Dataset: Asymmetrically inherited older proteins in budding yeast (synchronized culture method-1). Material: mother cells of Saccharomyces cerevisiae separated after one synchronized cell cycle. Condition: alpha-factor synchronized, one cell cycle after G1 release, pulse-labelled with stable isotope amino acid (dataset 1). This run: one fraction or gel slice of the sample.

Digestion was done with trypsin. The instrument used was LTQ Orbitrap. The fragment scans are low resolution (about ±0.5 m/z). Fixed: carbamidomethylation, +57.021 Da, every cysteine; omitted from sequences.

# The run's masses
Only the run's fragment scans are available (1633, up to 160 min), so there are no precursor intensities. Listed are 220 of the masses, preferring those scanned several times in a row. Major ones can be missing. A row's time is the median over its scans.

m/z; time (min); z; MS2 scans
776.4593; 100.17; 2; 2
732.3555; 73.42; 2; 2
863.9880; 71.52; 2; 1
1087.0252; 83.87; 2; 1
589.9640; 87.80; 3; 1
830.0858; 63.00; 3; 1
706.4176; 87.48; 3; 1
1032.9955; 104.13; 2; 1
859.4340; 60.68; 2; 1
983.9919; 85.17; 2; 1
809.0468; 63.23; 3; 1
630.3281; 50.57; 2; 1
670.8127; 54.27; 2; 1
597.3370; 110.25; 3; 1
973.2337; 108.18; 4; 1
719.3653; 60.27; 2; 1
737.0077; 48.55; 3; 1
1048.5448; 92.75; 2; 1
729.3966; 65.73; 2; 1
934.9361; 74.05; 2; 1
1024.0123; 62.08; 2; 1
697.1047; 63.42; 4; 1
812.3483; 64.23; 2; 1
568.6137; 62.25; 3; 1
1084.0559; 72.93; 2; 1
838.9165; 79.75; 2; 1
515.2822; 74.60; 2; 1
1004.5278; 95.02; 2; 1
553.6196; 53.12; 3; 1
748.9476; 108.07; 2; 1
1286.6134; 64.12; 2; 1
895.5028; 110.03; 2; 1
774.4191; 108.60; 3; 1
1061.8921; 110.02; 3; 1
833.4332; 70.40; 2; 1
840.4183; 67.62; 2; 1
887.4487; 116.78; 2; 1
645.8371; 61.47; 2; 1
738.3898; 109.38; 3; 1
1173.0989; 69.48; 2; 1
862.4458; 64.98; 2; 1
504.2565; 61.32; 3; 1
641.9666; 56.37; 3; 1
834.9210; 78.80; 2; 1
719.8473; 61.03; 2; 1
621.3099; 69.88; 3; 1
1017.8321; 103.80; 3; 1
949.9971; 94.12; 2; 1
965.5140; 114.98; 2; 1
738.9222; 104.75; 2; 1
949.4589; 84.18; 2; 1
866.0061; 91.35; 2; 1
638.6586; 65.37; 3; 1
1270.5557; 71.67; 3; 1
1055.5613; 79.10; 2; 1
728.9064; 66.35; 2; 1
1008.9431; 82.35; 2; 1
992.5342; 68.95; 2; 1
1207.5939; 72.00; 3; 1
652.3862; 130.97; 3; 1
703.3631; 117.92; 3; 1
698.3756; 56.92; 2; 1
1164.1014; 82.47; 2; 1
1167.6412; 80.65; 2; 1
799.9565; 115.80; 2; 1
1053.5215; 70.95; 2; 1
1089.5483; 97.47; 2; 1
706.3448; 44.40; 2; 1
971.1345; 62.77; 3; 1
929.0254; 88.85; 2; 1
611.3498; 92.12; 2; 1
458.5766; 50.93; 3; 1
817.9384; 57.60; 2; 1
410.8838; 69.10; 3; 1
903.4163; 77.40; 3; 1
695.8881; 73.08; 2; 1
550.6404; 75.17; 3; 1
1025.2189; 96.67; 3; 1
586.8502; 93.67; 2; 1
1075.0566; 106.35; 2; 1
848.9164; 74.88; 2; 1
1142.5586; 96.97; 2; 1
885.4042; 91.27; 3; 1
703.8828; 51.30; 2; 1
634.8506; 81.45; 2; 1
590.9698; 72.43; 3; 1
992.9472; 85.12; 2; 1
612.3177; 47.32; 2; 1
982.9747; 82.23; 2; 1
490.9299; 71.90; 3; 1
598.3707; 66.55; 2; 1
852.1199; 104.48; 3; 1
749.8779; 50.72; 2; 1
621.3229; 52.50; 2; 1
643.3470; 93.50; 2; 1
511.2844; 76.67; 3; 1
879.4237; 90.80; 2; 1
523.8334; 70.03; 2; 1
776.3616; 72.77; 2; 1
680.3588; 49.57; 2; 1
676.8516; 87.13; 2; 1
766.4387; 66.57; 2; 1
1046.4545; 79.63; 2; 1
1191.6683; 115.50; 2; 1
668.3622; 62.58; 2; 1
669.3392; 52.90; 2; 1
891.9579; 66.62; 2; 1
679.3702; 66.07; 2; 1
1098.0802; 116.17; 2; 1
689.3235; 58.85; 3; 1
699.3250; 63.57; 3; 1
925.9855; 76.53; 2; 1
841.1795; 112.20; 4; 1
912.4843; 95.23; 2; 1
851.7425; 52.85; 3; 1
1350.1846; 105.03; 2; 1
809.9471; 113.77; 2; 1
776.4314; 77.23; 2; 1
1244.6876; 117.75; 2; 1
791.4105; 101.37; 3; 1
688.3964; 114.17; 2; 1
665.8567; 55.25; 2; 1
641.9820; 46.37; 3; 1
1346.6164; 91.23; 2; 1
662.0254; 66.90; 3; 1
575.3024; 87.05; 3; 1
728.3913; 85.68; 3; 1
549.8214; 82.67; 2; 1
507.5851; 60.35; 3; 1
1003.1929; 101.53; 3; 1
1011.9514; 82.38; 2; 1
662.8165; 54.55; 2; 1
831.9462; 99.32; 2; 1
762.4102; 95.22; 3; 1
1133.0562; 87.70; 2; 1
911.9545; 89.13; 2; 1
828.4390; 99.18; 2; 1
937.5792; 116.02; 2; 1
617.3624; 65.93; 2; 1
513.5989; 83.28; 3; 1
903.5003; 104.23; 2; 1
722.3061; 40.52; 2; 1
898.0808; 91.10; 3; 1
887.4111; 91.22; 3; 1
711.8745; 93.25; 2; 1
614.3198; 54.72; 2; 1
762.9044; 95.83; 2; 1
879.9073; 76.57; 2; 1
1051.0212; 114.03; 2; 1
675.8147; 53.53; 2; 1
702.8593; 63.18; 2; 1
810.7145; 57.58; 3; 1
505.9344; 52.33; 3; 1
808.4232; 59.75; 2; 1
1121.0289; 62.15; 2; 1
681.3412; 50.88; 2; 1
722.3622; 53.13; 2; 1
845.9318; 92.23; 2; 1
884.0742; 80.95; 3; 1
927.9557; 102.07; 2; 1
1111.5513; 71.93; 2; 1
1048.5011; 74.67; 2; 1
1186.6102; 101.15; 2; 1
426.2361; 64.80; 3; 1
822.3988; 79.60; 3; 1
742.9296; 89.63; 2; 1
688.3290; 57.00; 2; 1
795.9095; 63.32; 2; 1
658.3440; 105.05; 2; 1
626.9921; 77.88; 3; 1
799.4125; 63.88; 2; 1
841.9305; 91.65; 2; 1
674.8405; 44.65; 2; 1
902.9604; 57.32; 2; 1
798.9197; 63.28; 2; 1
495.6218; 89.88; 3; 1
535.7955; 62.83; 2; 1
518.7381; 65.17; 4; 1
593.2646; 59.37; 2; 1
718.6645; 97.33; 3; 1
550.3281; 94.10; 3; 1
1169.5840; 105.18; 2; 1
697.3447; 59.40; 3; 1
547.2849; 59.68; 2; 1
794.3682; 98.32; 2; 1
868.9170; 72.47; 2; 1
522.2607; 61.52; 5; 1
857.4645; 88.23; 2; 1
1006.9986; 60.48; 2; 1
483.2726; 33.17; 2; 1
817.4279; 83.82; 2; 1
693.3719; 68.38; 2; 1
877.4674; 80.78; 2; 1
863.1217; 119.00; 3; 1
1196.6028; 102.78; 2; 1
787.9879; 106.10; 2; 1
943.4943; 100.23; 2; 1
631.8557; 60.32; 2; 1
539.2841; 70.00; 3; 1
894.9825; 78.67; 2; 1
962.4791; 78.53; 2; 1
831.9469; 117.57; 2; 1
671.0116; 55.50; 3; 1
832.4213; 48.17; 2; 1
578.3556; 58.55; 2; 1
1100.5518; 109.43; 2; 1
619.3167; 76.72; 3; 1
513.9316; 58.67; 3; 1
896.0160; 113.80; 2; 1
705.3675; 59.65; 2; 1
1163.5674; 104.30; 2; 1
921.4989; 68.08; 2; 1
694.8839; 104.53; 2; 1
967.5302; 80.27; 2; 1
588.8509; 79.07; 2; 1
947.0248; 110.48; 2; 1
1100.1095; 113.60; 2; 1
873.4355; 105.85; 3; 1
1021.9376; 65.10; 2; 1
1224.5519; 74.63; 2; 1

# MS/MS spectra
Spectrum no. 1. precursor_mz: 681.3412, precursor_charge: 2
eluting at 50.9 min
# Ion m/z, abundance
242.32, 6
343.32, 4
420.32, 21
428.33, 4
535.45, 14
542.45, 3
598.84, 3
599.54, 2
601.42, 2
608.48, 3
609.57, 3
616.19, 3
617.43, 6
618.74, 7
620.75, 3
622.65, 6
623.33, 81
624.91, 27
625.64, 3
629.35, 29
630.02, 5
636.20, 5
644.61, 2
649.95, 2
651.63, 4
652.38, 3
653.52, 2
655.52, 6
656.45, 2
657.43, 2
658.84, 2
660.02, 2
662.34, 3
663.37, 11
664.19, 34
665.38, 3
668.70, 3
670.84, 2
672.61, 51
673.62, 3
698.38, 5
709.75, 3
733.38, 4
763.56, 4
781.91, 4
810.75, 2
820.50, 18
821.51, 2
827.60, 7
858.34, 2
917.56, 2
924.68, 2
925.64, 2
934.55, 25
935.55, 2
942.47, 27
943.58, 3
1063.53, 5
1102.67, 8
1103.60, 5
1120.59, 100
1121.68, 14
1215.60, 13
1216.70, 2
Ranked matches: {"LKGENGVEDCLK": "high"}
From: Isoleucine--tRNA ligase, cytoplasmic (ILS1, P09436)
Annotated peaks: 420.32 = y(3)+ | 535.45 = y(4)+ | 664.19 = y(5)+ | 763.56 = y(6)+ | 820.50 = y(7)+ | 934.55 = y(8)+ | 1063.53 = y(9)+ | 1120.59 = y(10)+ | 624.91 = y(11)++ | 428.33 = b(4)+ | 542.45 = b(5)+ | 599.54 = b(6)+ | 698.38 = b(7)+ | 827.60 = b(8)+ | 942.47 = b(9)+ | 1215.60 = b(11)+ | 917.56 = y(8)-NH3+ | 924.68 = b(9)-H2O+ | 672.61 = prec-H2O++ | 665.38 = y(5)+ 13C | 821.51 = y(7)+ 13C | 935.55 = y(8)+ 13C | 943.58 = b(9)+ 13C | 1121.68 = y(10)+ 13C | 1216.70 = b(11)+ 13C

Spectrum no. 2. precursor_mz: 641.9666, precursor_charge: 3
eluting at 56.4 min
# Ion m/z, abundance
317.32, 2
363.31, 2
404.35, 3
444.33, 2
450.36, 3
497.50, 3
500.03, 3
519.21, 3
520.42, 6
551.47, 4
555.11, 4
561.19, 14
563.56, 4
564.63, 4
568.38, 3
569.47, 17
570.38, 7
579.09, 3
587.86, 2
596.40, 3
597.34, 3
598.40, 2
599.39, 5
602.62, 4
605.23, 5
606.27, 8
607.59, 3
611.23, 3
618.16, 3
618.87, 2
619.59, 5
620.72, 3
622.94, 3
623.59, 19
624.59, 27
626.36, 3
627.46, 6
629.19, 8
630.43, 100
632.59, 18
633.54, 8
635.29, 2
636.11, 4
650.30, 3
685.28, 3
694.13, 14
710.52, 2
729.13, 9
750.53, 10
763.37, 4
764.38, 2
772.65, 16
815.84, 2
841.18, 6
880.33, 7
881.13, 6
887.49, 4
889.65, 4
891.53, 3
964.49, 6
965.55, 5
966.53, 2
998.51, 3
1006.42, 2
Ranked matches: {"ENHSSIIQQHDDIMEK": "high"}
From: Protein MLP1 (MLP1, Q02455)
Annotated peaks: 520.42 = y(4)+ | 635.29 = y(5)+ | 887.49 = y(7)+ | 629.19 = y(10)++ | 729.13 = y(12)++ | 772.65 = y(13)++ | 561.19 = y(14)+++ | 750.53 = y(6)+ or b(13)-H2O++

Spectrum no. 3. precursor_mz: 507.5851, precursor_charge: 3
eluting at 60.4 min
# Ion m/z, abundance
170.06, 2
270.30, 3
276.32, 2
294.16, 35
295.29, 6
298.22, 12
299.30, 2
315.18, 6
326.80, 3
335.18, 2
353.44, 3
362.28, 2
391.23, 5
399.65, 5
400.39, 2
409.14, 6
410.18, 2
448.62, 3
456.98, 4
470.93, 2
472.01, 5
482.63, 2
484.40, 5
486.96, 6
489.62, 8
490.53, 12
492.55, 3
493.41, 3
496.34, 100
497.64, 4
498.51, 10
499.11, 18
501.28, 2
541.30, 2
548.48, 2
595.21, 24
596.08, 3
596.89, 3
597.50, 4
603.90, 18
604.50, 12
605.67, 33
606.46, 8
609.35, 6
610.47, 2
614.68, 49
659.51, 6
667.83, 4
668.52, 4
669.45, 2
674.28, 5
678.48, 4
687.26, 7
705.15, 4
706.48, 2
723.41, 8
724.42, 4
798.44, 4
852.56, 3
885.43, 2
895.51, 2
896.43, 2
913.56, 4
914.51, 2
Ranked matches: {"WKPEQENTVDFK": "high"}
From: mRNA-capping enzyme subunit alpha (CEG1, Q01159)
Annotated peaks: 294.16 = y(2)+ | 409.14 = y(3)+ | 609.35 = y(5)+ | 723.41 = y(6)+ | 852.56 = y(7)+ | 490.53 = y(8)++ | 603.90 = y(10)++ | 667.83 = y(11)++ | 315.18 = b(2)+ | 541.30 = b(4)+ | 798.44 = b(6)+ | 399.65 = b(6)++ | 614.68 = b(10)++ | 298.22 = b(2)-NH3+ | 498.51 = b(8)-H2O++ | 595.21 = y(10)-NH3++ or y(10)-H2O++ | 605.67 = b(10)-H2O++ or b(10)-NH3++ | 410.18 = y(3)+ 13C | 610.47 = y(5)+ 13C | 724.42 = y(6)+ 13C

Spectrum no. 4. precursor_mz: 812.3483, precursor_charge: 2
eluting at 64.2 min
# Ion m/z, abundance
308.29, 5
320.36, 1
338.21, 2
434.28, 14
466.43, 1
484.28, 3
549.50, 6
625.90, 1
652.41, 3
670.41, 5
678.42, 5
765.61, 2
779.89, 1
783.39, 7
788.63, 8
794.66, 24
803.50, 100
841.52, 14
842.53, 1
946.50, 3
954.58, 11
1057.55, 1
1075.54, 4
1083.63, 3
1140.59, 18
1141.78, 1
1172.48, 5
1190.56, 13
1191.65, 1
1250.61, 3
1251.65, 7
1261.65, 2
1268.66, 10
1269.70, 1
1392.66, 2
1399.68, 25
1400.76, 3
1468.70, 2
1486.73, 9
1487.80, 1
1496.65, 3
Ranked matches: {"HSMQGEIYEDAMGR": "high"}
From: Vacuolar protein sorting/targeting protein VPS10 (PEP1, P32319)
Annotated peaks: 434.28 = y(4)+ | 549.50 = y(5)+ | 678.42 = y(6)+ | 841.52 = y(7)+ | 954.58 = y(8)+ | 1083.63 = y(9)+ | 1140.59 = y(10)+ | 1268.66 = y(11)+ | 1399.68 = y(12)+ | 1486.73 = y(13)+ | 484.28 = b(4)+ | 670.41 = b(6)+ | 783.39 = b(7)+ | 946.50 = b(8)+ | 1075.54 = b(9)+ | 1190.56 = b(10)+ | 1261.65 = b(11)+ | 1392.66 = b(12)+ | 1250.61 = y(11)-H2O+ | 1251.65 = y(11)-NH3+ | 1468.70 = y(13)-H2O+ | 338.21 = b(3)-H2O+ | 652.41 = b(6)-H2O+ | 765.61 = b(7)-H2O+ | 1057.55 = b(9)-H2O+ | 1172.48 = b(10)-H2O+ | 803.50 = prec-H2O++ | 842.53 = y(7)+ 13C | 1141.78 = y(10)+ 13C | 1191.65 = b(10)+ 13C | 1269.70 = y(11)+ 13C | 1400.76 = y(12)+ 13C | 1487.80 = y(13)+ 13C

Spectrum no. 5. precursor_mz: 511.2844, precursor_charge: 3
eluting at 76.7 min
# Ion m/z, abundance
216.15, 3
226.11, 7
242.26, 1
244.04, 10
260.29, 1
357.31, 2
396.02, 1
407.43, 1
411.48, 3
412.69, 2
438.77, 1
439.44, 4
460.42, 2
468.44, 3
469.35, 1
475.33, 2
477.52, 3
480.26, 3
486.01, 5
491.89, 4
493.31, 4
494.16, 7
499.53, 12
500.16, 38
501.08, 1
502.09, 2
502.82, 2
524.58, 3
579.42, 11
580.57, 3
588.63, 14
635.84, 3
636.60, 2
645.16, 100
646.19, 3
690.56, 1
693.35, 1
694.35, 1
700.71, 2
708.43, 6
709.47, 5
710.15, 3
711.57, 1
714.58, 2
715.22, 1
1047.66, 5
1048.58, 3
Ranked matches: {"NELKPELEATFLK": "high"}
From: U3 small nucleolar RNA-associated protein 22 (UTP22, P53254)
Annotated peaks: 579.42 = y(5)+ | 708.43 = y(6)+ | 411.48 = y(7)++ | 1047.66 = y(9)+ | 524.58 = y(9)++ | 588.63 = y(10)++ | 645.16 = y(11)++ | 244.04 = b(2)+ | 357.31 = b(3)+ | 477.52 = b(8)++ | 226.11 = b(2)-H2O+ | 216.15 = a(2)+ | 580.57 = y(5)+ 13C | 1048.58 = y(9)+ 13C

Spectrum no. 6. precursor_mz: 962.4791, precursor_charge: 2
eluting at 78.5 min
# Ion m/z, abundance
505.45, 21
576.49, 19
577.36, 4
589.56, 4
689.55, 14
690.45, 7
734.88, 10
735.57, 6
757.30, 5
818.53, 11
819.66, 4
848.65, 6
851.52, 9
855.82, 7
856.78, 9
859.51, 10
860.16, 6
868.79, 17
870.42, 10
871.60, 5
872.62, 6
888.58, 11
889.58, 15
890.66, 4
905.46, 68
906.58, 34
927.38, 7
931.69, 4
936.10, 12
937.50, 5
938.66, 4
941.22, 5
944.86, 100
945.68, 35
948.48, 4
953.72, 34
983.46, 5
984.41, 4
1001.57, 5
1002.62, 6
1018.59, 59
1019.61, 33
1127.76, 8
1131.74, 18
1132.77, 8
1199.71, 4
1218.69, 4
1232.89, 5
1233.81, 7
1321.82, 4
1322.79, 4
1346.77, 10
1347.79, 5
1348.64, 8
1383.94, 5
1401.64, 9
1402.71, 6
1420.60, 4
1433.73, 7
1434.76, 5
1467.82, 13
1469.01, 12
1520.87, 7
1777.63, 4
Ranked matches: {"TSTNSSNTIISELATQEK": "high"}
From: Leucine-rich repeat-containing protein SOG2 (SOG2, Q08817)
Annotated peaks: 505.45 = y(4)+ | 576.49 = y(5)+ | 689.55 = y(6)+ | 818.53 = y(7)+ | 905.46 = y(8)+ | 1018.59 = y(9)+ | 1131.74 = y(10)+ | 1232.89 = y(11)+ | 1346.77 = y(12)+ | 1433.73 = y(13)+ | 868.79 = y(16)++ | 1348.64 = b(13)+ | 859.51 = y(16)-H2O++ | 889.58 = b(9)-NH3+ | 1002.62 = b(10)-NH3+ | 1218.69 = b(12)-NH3+ | 1401.64 = b(14)-H2O+ | 888.58 = b(9)-H2O+ or y(8)-NH3+ | 953.72 = prec-H2O++ | 577.36 = y(5)+ 13C | 690.45 = y(6)+ 13C | 819.66 = y(7)+ 13C | 890.66 = b(9)-NH3+ 13C | 1132.77 = y(10)+ 13C | 1347.79 = y(12)+ 13C | 1434.76 = y(13)+ 13C

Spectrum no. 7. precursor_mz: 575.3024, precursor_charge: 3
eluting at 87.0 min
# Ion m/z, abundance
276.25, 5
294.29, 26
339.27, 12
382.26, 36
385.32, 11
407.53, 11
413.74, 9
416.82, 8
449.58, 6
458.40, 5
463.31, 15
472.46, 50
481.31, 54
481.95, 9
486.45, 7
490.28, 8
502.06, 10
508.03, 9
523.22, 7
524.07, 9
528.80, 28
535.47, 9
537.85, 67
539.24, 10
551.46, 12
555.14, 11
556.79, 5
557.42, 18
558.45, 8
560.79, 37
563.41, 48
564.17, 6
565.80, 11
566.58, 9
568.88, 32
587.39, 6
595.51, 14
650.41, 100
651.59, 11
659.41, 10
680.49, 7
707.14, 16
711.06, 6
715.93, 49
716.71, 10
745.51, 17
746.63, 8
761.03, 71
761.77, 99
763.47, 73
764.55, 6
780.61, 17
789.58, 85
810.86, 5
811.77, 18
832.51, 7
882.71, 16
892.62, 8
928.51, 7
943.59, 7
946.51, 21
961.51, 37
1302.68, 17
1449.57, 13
Ranked matches: {"KPIFSGDSEIDQIFK": "high"}
From: Cyclin-dependent kinase 1 (CDC28, P00546)
Annotated peaks: 294.29 = y(2)+ | 535.47 = y(4)+ | 650.41 = y(5)+ | 763.47 = y(6)+ | 382.26 = y(6)++ | 892.62 = y(7)+ | 490.28 = y(8)++ | 339.27 = b(3)+ | 486.45 = b(4)+ | 832.51 = b(8)+ | 416.82 = b(8)++ | 961.51 = b(9)+ | 481.31 = b(9)++ | 537.85 = b(10)++ | 595.51 = b(11)++ | 659.41 = b(12)++ | 715.93 = b(13)++ | 789.58 = b(14)++ | 276.25 = y(2)-H2O+ | 943.59 = b(9)-H2O+ | 472.46 = b(9)-H2O++ | 528.80 = b(10)-H2O++ | 707.14 = b(13)-H2O++ | 780.61 = b(14)-H2O++ | 458.40 = a(4)+ | 745.51 = b(7)+ or y(6)-H2O+ | 651.59 = y(5)+ 13C | 764.55 = y(6)+ 13C

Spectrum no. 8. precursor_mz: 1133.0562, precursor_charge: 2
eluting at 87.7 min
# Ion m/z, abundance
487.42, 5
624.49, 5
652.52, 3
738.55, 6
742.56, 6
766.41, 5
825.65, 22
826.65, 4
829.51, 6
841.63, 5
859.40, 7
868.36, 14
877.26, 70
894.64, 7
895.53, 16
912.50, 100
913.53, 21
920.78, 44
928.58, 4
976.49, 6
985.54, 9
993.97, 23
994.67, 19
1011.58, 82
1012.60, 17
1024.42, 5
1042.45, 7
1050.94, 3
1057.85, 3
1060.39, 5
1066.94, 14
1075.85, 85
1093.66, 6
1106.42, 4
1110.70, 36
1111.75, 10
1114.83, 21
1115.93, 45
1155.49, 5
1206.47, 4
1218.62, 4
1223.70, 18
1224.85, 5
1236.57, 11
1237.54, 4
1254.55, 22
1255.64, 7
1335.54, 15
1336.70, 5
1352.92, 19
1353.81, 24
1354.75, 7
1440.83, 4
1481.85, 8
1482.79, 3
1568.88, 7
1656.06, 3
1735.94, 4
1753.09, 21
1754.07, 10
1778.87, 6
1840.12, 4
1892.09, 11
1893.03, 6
Ranked matches: {"DYFSPSSEELVVSSNHLLNK": "high"}
From: Dolichyl-diphosphooligosaccharide--protein glycosyltransferase subunit WBP1 (WBP1, P33767)
Annotated peaks: 487.42 = y(4)+ | 624.49 = y(5)+ | 738.55 = y(6)+ | 825.65 = y(7)+ | 912.50 = y(8)+ | 1011.58 = y(9)+ | 1110.70 = y(10)+ | 1223.70 = y(11)+ | 1352.92 = y(12)+ | 1481.85 = y(13)+ | 1568.88 = y(14)+ | 1656.06 = y(15)+ | 1753.09 = y(16)+ | 877.26 = y(16)++ | 1840.12 = y(17)+ | 920.78 = y(17)++ | 1075.85 = y(19)++ | 1042.45 = b(9)+ | 1155.49 = b(10)+ | 1254.55 = b(11)+ | 1353.81 = b(12)+ | 1440.83 = b(13)+ | 1778.87 = b(16)+ | 1892.09 = b(17)+ | 894.64 = y(8)-H2O+ | 1093.66 = y(10)-NH3+ | 1735.94 = y(16)-NH3+ | 868.36 = y(16)-H2O++ | 1066.94 = y(19)-H2O++ | 766.41 = b(7)-H2O+ | 895.53 = b(8)-H2O+ | 1024.42 = b(9)-H2O+ | 1236.57 = b(11)-H2O+ | 826.65 = y(7)+ 13C | 1012.60 = y(9)+ 13C | 1111.75 = y(10)+ 13C | 1224.85 = y(11)+ 13C | 1237.54 = b(11)-H2O+ 13C | 1255.64 = b(11)+ 13C | 1354.75 = b(12)+ 13C | 1482.79 = y(13)+ 13C | 1754.07 = y(16)+ 13C | 1893.03 = b(17)+ 13C

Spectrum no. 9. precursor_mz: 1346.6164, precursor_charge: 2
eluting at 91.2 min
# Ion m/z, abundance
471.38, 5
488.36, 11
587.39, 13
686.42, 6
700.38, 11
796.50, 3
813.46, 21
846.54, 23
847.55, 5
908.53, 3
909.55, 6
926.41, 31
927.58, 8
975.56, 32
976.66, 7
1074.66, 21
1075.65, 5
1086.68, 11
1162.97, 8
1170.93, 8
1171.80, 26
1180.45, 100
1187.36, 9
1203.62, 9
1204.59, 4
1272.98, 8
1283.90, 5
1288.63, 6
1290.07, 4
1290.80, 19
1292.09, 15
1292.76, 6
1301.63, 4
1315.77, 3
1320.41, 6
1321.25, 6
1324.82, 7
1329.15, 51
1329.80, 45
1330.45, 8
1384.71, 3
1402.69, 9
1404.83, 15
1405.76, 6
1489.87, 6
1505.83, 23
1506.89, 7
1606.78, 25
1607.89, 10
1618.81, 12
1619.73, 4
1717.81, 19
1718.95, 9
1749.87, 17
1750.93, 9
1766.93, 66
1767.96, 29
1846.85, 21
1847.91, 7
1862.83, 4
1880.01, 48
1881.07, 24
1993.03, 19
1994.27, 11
Ranked matches: {"FWHNDIICTTNSEVECVVNAQR": "high"}
From: Transcription elongation factor SPT6 (SPT6, P23615)
Annotated peaks: 488.36 = y(4)+ | 587.39 = y(5)+ | 686.42 = y(6)+ | 846.54 = y(7)+ | 975.56 = y(8)+ | 1074.66 = y(9)+ | 1203.62 = y(10)+ | 1290.80 = y(11)+ | 1404.83 = y(12)+ | 1505.83 = y(13)+ | 1606.78 = y(14)+ | 1766.93 = y(15)+ | 1880.01 = y(16)+ | 1993.03 = y(17)+ | 1180.45 = y(20)++ | 700.38 = b(5)+ | 813.46 = b(6)+ | 926.41 = b(7)+ | 1086.68 = b(8)+ | 1288.63 = b(10)+ | 1402.69 = b(11)+ | 1489.87 = b(12)+ | 1618.81 = b(13)+ | 1717.81 = b(14)+ | 1846.85 = b(15)+ | 1749.87 = y(15)-NH3+ | 796.50 = b(6)-NH3+ | 908.53 = b(7)-H2O+ | 909.55 = b(7)-NH3+ | 1384.71 = b(11)-H2O+ | 847.55 = y(7)+ 13C | 927.58 = b(7)+ 13C | 976.66 = y(8)+ 13C | 1075.65 = y(9)+ 13C | 1204.59 = y(10)+ 13C | 1405.76 = y(12)+ 13C | 1506.89 = y(13)+ 13C | 1607.89 = y(14)+ 13C | 1619.73 = b(13)+ 13C | 1718.95 = b(14)+ 13C | 1750.93 = y(15)-NH3+ 13C | 1767.96 = y(15)+ 13C | 1847.91 = b(15)+ 13C | 1881.07 = y(16)+ 13C

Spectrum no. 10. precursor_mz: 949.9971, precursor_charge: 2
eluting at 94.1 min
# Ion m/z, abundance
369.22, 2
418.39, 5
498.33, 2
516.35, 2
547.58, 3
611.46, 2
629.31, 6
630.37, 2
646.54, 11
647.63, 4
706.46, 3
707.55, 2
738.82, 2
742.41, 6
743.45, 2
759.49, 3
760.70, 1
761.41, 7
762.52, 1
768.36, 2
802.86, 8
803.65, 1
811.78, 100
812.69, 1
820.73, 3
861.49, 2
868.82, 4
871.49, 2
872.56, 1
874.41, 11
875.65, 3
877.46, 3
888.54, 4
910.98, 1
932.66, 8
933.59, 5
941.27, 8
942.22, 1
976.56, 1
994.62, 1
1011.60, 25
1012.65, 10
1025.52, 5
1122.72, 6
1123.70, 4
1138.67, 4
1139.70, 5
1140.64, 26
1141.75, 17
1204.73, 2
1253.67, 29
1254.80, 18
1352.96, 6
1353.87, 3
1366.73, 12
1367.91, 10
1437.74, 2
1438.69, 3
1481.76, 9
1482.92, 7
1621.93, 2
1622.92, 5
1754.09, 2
Ranked matches: {"YNPSALIEHLDVESALK": "high"}
From: DNA-directed RNA polymerase I subunit RPA190 (RPA190, P10964)
Annotated peaks: 418.39 = y(4)+ | 761.41 = y(7)+ | 874.41 = y(8)+ | 1011.60 = y(9)+ | 1140.64 = y(10)+ | 1366.73 = y(12)+ | 811.78 = y(15)++ | 759.49 = b(7)+ | 888.54 = b(8)+ | 1025.52 = b(9)+ | 1138.67 = b(10)+ | 1481.76 = b(13)+ | 1122.72 = y(10)-H2O+ | 629.31 = b(6)-NH3+ | 742.41 = b(7)-NH3+ | 871.49 = b(8)-NH3+ | 1622.92 = b(15)-NH3+ | 646.54 = y(6)+ or b(6)+ | 1253.67 = y(11)+ or b(11)+ | 941.27 = prec-H2O++ | 630.37 = b(6)-NH3+ 13C | 762.52 = y(7)+ 13C | 872.56 = b(8)-NH3+ 13C | 1012.65 = y(9)+ 13C | 1141.75 = y(10)+ 13C | 1367.91 = y(12)+ 13C | 1482.92 = b(13)+ 13C

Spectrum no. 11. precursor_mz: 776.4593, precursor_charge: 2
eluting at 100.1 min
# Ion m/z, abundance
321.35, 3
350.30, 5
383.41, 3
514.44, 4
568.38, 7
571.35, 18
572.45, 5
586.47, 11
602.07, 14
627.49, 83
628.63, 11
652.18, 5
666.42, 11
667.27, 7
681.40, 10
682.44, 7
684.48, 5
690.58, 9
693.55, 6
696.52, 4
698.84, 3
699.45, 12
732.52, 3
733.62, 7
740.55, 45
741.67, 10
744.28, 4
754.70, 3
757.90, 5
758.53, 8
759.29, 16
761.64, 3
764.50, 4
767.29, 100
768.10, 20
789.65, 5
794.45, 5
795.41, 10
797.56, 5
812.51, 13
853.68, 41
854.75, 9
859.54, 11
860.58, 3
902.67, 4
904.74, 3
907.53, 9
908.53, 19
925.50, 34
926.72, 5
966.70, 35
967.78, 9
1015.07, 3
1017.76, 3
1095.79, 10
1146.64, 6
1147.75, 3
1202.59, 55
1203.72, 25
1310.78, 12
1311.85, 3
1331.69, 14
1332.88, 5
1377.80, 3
Ranked matches: {"LQNTEIIIPLLER": "high"}
From: U3 small nucleolar RNA-associated protein 20 (UTP20, P35194)
Annotated peaks: 627.49 = y(5)+ | 740.55 = y(6)+ | 853.68 = y(7)+ | 966.70 = y(8)+ | 1095.79 = y(9)+ | 1310.78 = y(11)+ | 586.47 = b(5)+ | 699.45 = b(6)+ | 812.51 = b(7)+ | 925.50 = b(8)+ | 1377.80 = b(12)+ | 568.38 = b(5)-H2O+ | 681.40 = b(6)-H2O+ | 794.45 = b(7)-H2O+ | 795.41 = b(7)-NH3+ | 907.53 = b(8)-H2O+ | 908.53 = b(8)-NH3+ | 767.29 = prec-H2O++ | 628.63 = y(5)+ 13C | 741.67 = y(6)+ 13C | 854.75 = y(7)+ 13C | 967.78 = y(8)+ 13C | 1311.85 = y(11)+ 13C

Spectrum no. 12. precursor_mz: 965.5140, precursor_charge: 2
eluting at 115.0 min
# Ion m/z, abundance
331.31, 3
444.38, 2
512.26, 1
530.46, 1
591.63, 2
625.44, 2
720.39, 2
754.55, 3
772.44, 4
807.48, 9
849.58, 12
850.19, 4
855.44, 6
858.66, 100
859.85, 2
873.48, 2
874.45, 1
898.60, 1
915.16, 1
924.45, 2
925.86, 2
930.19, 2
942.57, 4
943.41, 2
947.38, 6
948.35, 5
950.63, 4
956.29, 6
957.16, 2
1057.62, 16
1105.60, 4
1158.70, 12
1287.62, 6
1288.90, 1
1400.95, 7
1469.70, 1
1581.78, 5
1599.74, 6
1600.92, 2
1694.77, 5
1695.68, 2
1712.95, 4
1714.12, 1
Ranked matches: {"TLPAFLETSYSEFLIAK": "high"}
From: GTPase-activating protein GYP2 (MDR1, P53258)
Annotated peaks: 331.31 = y(3)+ | 444.38 = y(4)+ | 720.39 = y(6)+ | 807.48 = y(7)+ | 1057.62 = y(9)+ | 1158.70 = y(10)+ | 1287.62 = y(11)+ | 1400.95 = y(12)+ | 858.66 = y(15)++ | 772.44 = b(7)+ | 873.48 = b(8)+ | 1599.74 = b(14)+ | 1712.95 = b(15)+ | 849.58 = y(15)-H2O++ | 625.44 = b(6)-H2O+ | 754.55 = b(7)-H2O+ | 855.44 = b(8)-H2O+ | 942.57 = b(9)-H2O+ | 1105.60 = b(10)-H2O+ | 1581.78 = b(14)-H2O+ | 874.45 = b(8)+ 13C | 943.41 = b(9)-H2O+ 13C | 1714.12 = b(15)+ 13C

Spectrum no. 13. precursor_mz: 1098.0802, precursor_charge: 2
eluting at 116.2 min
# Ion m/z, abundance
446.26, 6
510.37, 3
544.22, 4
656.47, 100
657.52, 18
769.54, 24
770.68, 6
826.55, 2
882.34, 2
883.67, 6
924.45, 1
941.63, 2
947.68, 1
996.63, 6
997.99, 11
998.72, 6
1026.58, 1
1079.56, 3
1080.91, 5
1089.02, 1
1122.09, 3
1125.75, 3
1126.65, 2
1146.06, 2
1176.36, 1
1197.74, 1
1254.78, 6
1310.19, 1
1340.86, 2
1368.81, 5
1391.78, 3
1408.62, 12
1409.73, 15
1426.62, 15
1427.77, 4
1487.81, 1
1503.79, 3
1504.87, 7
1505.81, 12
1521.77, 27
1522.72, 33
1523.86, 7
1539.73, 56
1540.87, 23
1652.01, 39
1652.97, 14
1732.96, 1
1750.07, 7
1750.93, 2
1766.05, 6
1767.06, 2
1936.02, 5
Ranked matches: {"SITQNPWNEENLLPLWLK": "high"}
From: U3 small nucleolar RNA-associated protein 9 (UTP9, P38882)
Annotated peaks: 446.26 = y(3)+ | 656.47 = y(5)+ | 769.54 = y(6)+ | 996.63 = y(8)+ | 1125.75 = y(9)+ | 1254.78 = y(10)+ | 1368.81 = y(11)+ | 1652.01 = y(13)+ | 1766.05 = y(14)+ | 883.67 = y(14)++ | 997.99 = y(16)++ | 544.22 = b(5)+ | 1426.62 = b(12)+ | 1539.73 = b(13)+ | 1750.07 = b(15)+ | 1936.02 = b(16)+ | 924.45 = b(8)-NH3+ | 1408.62 = b(12)-H2O+ | 1409.73 = b(12)-NH3+ | 1521.77 = b(13)-H2O+ | 1522.72 = b(13)-NH3+ | 657.52 = y(5)+ 13C | 770.68 = y(6)+ 13C | 1126.65 = y(9)+ 13C | 1427.77 = b(12)+ 13C | 1523.86 = b(13)-NH3+ 13C | 1540.87 = b(13)+ 13C | 1652.97 = y(13)+ 13C | 1750.93 = b(15)+ 13C | 1767.06 = y(14)+ 13C

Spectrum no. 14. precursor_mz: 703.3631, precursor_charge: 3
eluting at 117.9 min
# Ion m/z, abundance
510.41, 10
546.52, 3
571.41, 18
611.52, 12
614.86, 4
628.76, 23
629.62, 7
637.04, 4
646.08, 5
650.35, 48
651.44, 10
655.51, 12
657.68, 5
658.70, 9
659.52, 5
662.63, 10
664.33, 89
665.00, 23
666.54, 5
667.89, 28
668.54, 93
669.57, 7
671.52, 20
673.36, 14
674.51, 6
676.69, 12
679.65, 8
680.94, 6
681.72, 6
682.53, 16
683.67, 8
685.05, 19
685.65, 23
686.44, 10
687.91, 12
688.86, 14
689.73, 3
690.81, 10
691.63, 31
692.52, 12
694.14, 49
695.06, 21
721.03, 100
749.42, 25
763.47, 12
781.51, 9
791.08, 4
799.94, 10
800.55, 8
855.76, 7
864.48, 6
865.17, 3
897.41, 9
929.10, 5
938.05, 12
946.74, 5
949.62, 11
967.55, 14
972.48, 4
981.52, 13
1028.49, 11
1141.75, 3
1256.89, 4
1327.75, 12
Ranked matches: {"VVEFAITHMIDALGTEFSK": "high"}
From: Proteasome subunit alpha type-1 (SCL1, P21243)
Annotated peaks: 510.41 = y(4)+ | 611.52 = y(5)+ | 668.54 = y(6)+ | 781.51 = y(7)+ | 967.55 = y(9)+ | 546.52 = b(5)+ | 897.41 = b(8)+ | 1028.49 = b(9)+ | 1141.75 = b(10)+ | 571.41 = b(10)++ | 628.76 = b(11)++ | 1327.75 = b(12)+ | 664.33 = b(12)++ | 721.03 = b(13)++ | 749.42 = b(14)++ | 799.94 = b(15)++ | 864.48 = b(16)++ | 938.05 = b(17)++ | 981.52 = b(18)++ | 650.35 = y(6)-H2O+ | 763.47 = y(7)-H2O+ | 655.51 = b(12)-H2O++ | 791.08 = b(15)-H2O++ | 929.10 = b(17)-H2O++ | 651.44 = y(6)-H2O+ 13C | 669.57 = y(6)+ 13C

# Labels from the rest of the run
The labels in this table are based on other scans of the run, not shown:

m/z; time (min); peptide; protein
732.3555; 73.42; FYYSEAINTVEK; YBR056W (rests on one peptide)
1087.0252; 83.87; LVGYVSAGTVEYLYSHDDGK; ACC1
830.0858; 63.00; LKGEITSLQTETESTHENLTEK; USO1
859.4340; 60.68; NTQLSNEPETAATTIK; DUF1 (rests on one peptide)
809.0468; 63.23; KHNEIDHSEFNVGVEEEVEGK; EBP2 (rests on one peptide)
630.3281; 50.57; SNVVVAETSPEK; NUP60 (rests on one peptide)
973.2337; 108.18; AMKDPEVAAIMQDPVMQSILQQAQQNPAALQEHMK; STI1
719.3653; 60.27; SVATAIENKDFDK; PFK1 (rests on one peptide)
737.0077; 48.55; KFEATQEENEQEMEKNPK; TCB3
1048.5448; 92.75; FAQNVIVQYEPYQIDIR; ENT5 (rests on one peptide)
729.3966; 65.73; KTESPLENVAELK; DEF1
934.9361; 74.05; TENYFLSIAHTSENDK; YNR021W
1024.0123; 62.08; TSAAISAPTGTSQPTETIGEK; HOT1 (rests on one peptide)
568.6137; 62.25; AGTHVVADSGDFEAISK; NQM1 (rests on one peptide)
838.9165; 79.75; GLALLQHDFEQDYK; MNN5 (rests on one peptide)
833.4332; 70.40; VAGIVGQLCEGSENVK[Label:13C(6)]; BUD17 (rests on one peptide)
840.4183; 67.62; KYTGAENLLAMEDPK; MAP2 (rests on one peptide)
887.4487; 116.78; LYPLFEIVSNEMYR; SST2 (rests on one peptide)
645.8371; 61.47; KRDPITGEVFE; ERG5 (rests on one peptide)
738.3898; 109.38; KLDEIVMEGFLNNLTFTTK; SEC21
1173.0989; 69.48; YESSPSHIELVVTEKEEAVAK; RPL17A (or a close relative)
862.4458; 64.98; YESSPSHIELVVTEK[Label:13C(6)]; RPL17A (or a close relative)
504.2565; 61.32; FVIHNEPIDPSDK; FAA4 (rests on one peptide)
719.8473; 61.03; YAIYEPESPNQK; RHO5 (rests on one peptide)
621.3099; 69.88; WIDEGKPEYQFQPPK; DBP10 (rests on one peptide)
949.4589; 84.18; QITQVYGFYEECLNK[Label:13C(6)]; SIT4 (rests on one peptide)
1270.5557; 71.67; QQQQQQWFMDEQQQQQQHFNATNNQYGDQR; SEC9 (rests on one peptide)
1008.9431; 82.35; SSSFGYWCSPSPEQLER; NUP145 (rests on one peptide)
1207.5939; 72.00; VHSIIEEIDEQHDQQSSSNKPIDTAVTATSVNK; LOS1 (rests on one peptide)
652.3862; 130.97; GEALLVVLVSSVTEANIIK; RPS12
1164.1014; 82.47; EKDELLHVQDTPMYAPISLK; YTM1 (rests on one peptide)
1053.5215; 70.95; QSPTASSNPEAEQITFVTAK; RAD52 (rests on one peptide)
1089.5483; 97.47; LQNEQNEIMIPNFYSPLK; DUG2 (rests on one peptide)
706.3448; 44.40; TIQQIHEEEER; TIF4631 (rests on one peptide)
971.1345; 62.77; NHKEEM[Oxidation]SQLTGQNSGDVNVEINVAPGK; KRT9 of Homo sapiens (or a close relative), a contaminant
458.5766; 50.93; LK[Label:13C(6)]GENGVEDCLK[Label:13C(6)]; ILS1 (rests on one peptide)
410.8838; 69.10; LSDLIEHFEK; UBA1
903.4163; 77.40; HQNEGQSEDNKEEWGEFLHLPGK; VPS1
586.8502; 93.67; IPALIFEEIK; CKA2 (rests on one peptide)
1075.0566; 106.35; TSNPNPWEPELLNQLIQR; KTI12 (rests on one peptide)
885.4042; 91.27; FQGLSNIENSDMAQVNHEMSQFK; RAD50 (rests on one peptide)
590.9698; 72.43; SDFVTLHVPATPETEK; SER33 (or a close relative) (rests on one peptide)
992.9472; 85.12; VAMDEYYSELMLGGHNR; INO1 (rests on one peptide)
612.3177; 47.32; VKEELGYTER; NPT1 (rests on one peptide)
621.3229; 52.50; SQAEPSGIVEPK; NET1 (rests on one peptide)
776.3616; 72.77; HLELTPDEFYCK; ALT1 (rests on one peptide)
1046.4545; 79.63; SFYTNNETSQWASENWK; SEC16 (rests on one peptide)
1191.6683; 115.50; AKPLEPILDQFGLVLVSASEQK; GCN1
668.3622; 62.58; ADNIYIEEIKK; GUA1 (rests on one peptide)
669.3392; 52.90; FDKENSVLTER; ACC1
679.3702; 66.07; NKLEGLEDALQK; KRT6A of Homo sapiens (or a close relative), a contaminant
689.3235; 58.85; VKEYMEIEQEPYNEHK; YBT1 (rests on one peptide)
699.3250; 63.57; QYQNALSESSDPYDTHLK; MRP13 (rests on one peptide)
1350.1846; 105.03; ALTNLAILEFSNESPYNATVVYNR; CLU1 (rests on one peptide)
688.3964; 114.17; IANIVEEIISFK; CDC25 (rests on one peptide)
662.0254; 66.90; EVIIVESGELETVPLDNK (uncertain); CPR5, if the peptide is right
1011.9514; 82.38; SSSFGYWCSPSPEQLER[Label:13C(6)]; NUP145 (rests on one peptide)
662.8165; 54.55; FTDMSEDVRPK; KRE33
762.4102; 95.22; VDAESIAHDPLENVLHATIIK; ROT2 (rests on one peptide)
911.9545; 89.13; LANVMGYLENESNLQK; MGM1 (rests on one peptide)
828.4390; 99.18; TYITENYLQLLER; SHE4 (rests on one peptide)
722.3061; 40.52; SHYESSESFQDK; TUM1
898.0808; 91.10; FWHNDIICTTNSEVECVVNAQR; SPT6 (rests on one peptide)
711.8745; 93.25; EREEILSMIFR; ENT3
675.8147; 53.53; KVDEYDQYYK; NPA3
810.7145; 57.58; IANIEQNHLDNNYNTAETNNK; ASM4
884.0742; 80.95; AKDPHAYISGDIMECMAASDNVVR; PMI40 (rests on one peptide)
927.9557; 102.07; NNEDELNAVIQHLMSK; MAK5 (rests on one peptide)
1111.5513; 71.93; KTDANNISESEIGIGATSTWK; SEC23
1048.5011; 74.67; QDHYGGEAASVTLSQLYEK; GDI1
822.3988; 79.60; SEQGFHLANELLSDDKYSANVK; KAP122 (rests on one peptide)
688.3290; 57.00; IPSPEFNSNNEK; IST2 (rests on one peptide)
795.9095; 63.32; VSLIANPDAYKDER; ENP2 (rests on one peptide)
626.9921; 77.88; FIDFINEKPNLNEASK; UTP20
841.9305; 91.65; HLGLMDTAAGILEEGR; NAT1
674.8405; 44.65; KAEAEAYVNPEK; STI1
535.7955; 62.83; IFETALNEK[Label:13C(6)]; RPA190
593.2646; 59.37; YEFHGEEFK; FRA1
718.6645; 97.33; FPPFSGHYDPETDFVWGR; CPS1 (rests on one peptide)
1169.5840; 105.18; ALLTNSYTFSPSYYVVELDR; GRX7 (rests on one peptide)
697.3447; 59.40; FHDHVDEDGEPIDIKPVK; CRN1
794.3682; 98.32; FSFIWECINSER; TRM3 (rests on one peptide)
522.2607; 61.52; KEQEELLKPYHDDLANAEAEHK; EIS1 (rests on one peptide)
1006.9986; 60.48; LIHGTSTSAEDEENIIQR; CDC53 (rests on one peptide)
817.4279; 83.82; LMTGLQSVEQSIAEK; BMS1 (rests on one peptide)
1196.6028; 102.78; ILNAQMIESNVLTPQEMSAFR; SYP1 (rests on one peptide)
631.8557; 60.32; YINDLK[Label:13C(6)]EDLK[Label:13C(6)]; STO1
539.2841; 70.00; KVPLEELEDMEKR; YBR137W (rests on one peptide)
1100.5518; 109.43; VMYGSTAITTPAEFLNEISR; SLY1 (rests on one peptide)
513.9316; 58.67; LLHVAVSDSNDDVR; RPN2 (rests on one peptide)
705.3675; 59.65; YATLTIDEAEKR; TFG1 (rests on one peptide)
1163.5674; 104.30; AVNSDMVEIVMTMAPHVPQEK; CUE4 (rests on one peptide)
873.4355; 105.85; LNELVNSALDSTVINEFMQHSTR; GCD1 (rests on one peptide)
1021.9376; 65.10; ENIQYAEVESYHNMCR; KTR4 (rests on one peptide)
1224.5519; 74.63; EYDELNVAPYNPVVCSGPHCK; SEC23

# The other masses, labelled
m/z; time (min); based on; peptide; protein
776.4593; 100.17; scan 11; LQNTEIIIPLLER; UTP20
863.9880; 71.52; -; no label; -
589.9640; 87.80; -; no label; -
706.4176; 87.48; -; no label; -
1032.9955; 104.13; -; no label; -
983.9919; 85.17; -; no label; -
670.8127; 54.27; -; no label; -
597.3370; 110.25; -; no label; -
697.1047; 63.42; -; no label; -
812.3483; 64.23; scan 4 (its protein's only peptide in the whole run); HSMQGEIYEDAMGR; PEP1 (rests on one peptide)
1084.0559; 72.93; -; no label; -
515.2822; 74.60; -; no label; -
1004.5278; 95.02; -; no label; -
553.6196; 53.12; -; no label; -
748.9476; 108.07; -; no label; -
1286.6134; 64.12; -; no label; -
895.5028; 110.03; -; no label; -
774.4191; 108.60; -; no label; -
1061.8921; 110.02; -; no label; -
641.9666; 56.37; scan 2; ENHSSIIQQHDDIMEK; MLP1
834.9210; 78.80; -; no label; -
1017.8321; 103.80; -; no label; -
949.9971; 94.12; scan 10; YNPSALIEHLDVESALK; RPA190
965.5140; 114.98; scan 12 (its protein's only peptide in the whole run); TLPAFLETSYSEFLIAK; MDR1 (rests on one peptide)
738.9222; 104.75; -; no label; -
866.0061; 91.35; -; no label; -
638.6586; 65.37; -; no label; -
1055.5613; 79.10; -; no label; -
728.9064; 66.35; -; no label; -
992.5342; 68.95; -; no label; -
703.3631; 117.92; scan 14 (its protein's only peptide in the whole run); VVEFAITHMIDALGTEFSK; SCL1 (rests on one peptide)
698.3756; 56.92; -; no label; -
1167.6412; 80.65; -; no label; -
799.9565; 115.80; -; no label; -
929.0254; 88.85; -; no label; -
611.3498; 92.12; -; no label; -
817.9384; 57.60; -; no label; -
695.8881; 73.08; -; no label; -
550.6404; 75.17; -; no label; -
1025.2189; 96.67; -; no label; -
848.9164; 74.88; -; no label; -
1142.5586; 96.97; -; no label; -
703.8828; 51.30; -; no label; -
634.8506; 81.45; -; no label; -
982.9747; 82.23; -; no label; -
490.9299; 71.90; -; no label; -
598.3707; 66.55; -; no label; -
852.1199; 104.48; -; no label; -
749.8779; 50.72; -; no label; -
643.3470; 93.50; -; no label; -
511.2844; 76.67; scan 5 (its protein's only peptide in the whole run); NELKPELEATFLK; UTP22 (rests on one peptide)
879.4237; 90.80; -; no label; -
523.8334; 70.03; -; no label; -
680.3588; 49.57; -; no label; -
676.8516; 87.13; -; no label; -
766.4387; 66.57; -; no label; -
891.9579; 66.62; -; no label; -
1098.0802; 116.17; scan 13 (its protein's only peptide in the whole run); SITQNPWNEENLLPLWLK; UTP9 (rests on one peptide)
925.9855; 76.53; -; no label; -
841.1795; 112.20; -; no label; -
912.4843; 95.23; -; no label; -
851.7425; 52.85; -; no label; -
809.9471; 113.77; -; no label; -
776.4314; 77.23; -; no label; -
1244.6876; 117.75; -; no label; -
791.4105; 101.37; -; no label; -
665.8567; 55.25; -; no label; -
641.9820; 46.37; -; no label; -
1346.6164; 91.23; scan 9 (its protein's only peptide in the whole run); FWHNDIICTTNSEVECVVNAQR; SPT6 (rests on one peptide)
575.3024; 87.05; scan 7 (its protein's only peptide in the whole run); KPIFSGDSEIDQIFK; CDC28 (rests on one peptide)
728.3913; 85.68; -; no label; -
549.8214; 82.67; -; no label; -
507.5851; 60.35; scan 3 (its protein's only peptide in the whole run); WKPEQENTVDFK; CEG1 (rests on one peptide)
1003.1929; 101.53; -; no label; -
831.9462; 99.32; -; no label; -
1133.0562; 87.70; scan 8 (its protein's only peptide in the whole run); DYFSPSSEELVVSSNHLLNK; WBP1 (rests on one peptide)
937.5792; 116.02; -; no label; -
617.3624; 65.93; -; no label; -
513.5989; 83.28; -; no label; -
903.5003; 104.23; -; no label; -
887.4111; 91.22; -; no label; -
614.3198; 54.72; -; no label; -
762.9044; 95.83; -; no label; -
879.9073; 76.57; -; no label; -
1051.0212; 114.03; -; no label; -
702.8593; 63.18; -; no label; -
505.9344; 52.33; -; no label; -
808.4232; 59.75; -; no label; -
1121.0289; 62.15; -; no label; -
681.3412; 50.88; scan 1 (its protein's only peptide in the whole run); LKGENGVEDCLK; ILS1 (rests on one peptide)
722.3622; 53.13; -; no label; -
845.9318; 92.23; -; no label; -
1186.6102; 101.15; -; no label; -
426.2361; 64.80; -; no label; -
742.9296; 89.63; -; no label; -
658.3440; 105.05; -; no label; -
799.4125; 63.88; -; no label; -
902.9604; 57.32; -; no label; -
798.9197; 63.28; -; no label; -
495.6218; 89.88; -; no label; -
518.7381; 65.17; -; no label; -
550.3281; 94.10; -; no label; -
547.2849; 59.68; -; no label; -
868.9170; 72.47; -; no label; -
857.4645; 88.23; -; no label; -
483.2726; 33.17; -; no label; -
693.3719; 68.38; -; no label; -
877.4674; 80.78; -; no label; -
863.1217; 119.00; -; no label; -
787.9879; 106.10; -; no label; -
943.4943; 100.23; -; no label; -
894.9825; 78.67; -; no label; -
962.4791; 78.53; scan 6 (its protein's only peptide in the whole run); TSTNSSNTIISELATQEK; SOG2 (rests on one peptide)
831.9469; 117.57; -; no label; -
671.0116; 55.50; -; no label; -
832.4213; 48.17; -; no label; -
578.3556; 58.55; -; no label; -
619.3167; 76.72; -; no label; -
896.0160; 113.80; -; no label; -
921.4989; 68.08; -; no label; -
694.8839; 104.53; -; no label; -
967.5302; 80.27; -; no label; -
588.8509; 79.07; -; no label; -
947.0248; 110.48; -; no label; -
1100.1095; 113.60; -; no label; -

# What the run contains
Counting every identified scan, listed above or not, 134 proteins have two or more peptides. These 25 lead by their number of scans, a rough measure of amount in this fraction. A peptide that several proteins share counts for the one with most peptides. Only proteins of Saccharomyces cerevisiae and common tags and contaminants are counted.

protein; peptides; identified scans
Glyceraldehyde-3-phosphate dehydrogenase 2 (TDH2, P00358) (or a close relative); 3; 52
Alcohol dehydrogenase 1 (ADH1, P00330); 2; 37
Elongation factor 3A (YEF3, P16521); 6; 12
Fatty acid synthase subunit alpha (FAS2, P19097); 6; 10
Fatty acid synthase subunit beta (FAS1, P07149); 5; 10
Alanine--tRNA ligase, mitochondrial (ALA1, P40825); 5; 9
Actin (ACT1, P60010); 3; 9
Small ribosomal subunit protein uS9A (RPS16A, P0CX51); 2; 9
Small ribosomal subunit protein uS8A (RPS22A, P0C0W1) (or a close relative); 3; 8
Ketol-acid reductoisomerase, mitochondrial (ILV5, P06168); 3; 8
Valine--tRNA ligase, mitochondrial (VAS1, P07806); 5; 7
Serine--tRNA ligase, cytoplasmic (SES1, P07284); 4; 7
Obg-like ATPase 1 (OLA1, P38219); 3; 7
Acetyl-CoA carboxylase (ACC1, Q00955); 5; 6
Ribosome-associated molecular chaperone SSB2 (SSB2, P40150) (or a close relative); 5; 6
Long-chain-fatty-acid--CoA ligase 1 (FAA1, P30624); 5; 6
S-adenosylmethionine synthase 2 (SAM2, P19358); 3; 6
Triosephosphate isomerase (TPI1, P00942); 2; 6
Large ribosomal subunit protein uL22A (RPL17A, P05740) (or a close relative); 2; 6
DNA-directed RNA polymerase I subunit RPA190 (RPA190, P10964); 4; 5
Elongation factor 2 (EFT1, P32324); 4; 5
Thiosulfate sulfurtransferase TUM1 (TUM1, Q08686); 4; 5
6-phosphogluconate dehydrogenase, decarboxylating 1 (GND1, P38720); 3; 5
Import motor subunit, mitochondrial (SSC1, P0CS90); 3; 5
Glutamine--fructose-6-phosphate aminotransferase [isomerizing] (GFA1, P14742); 3; 5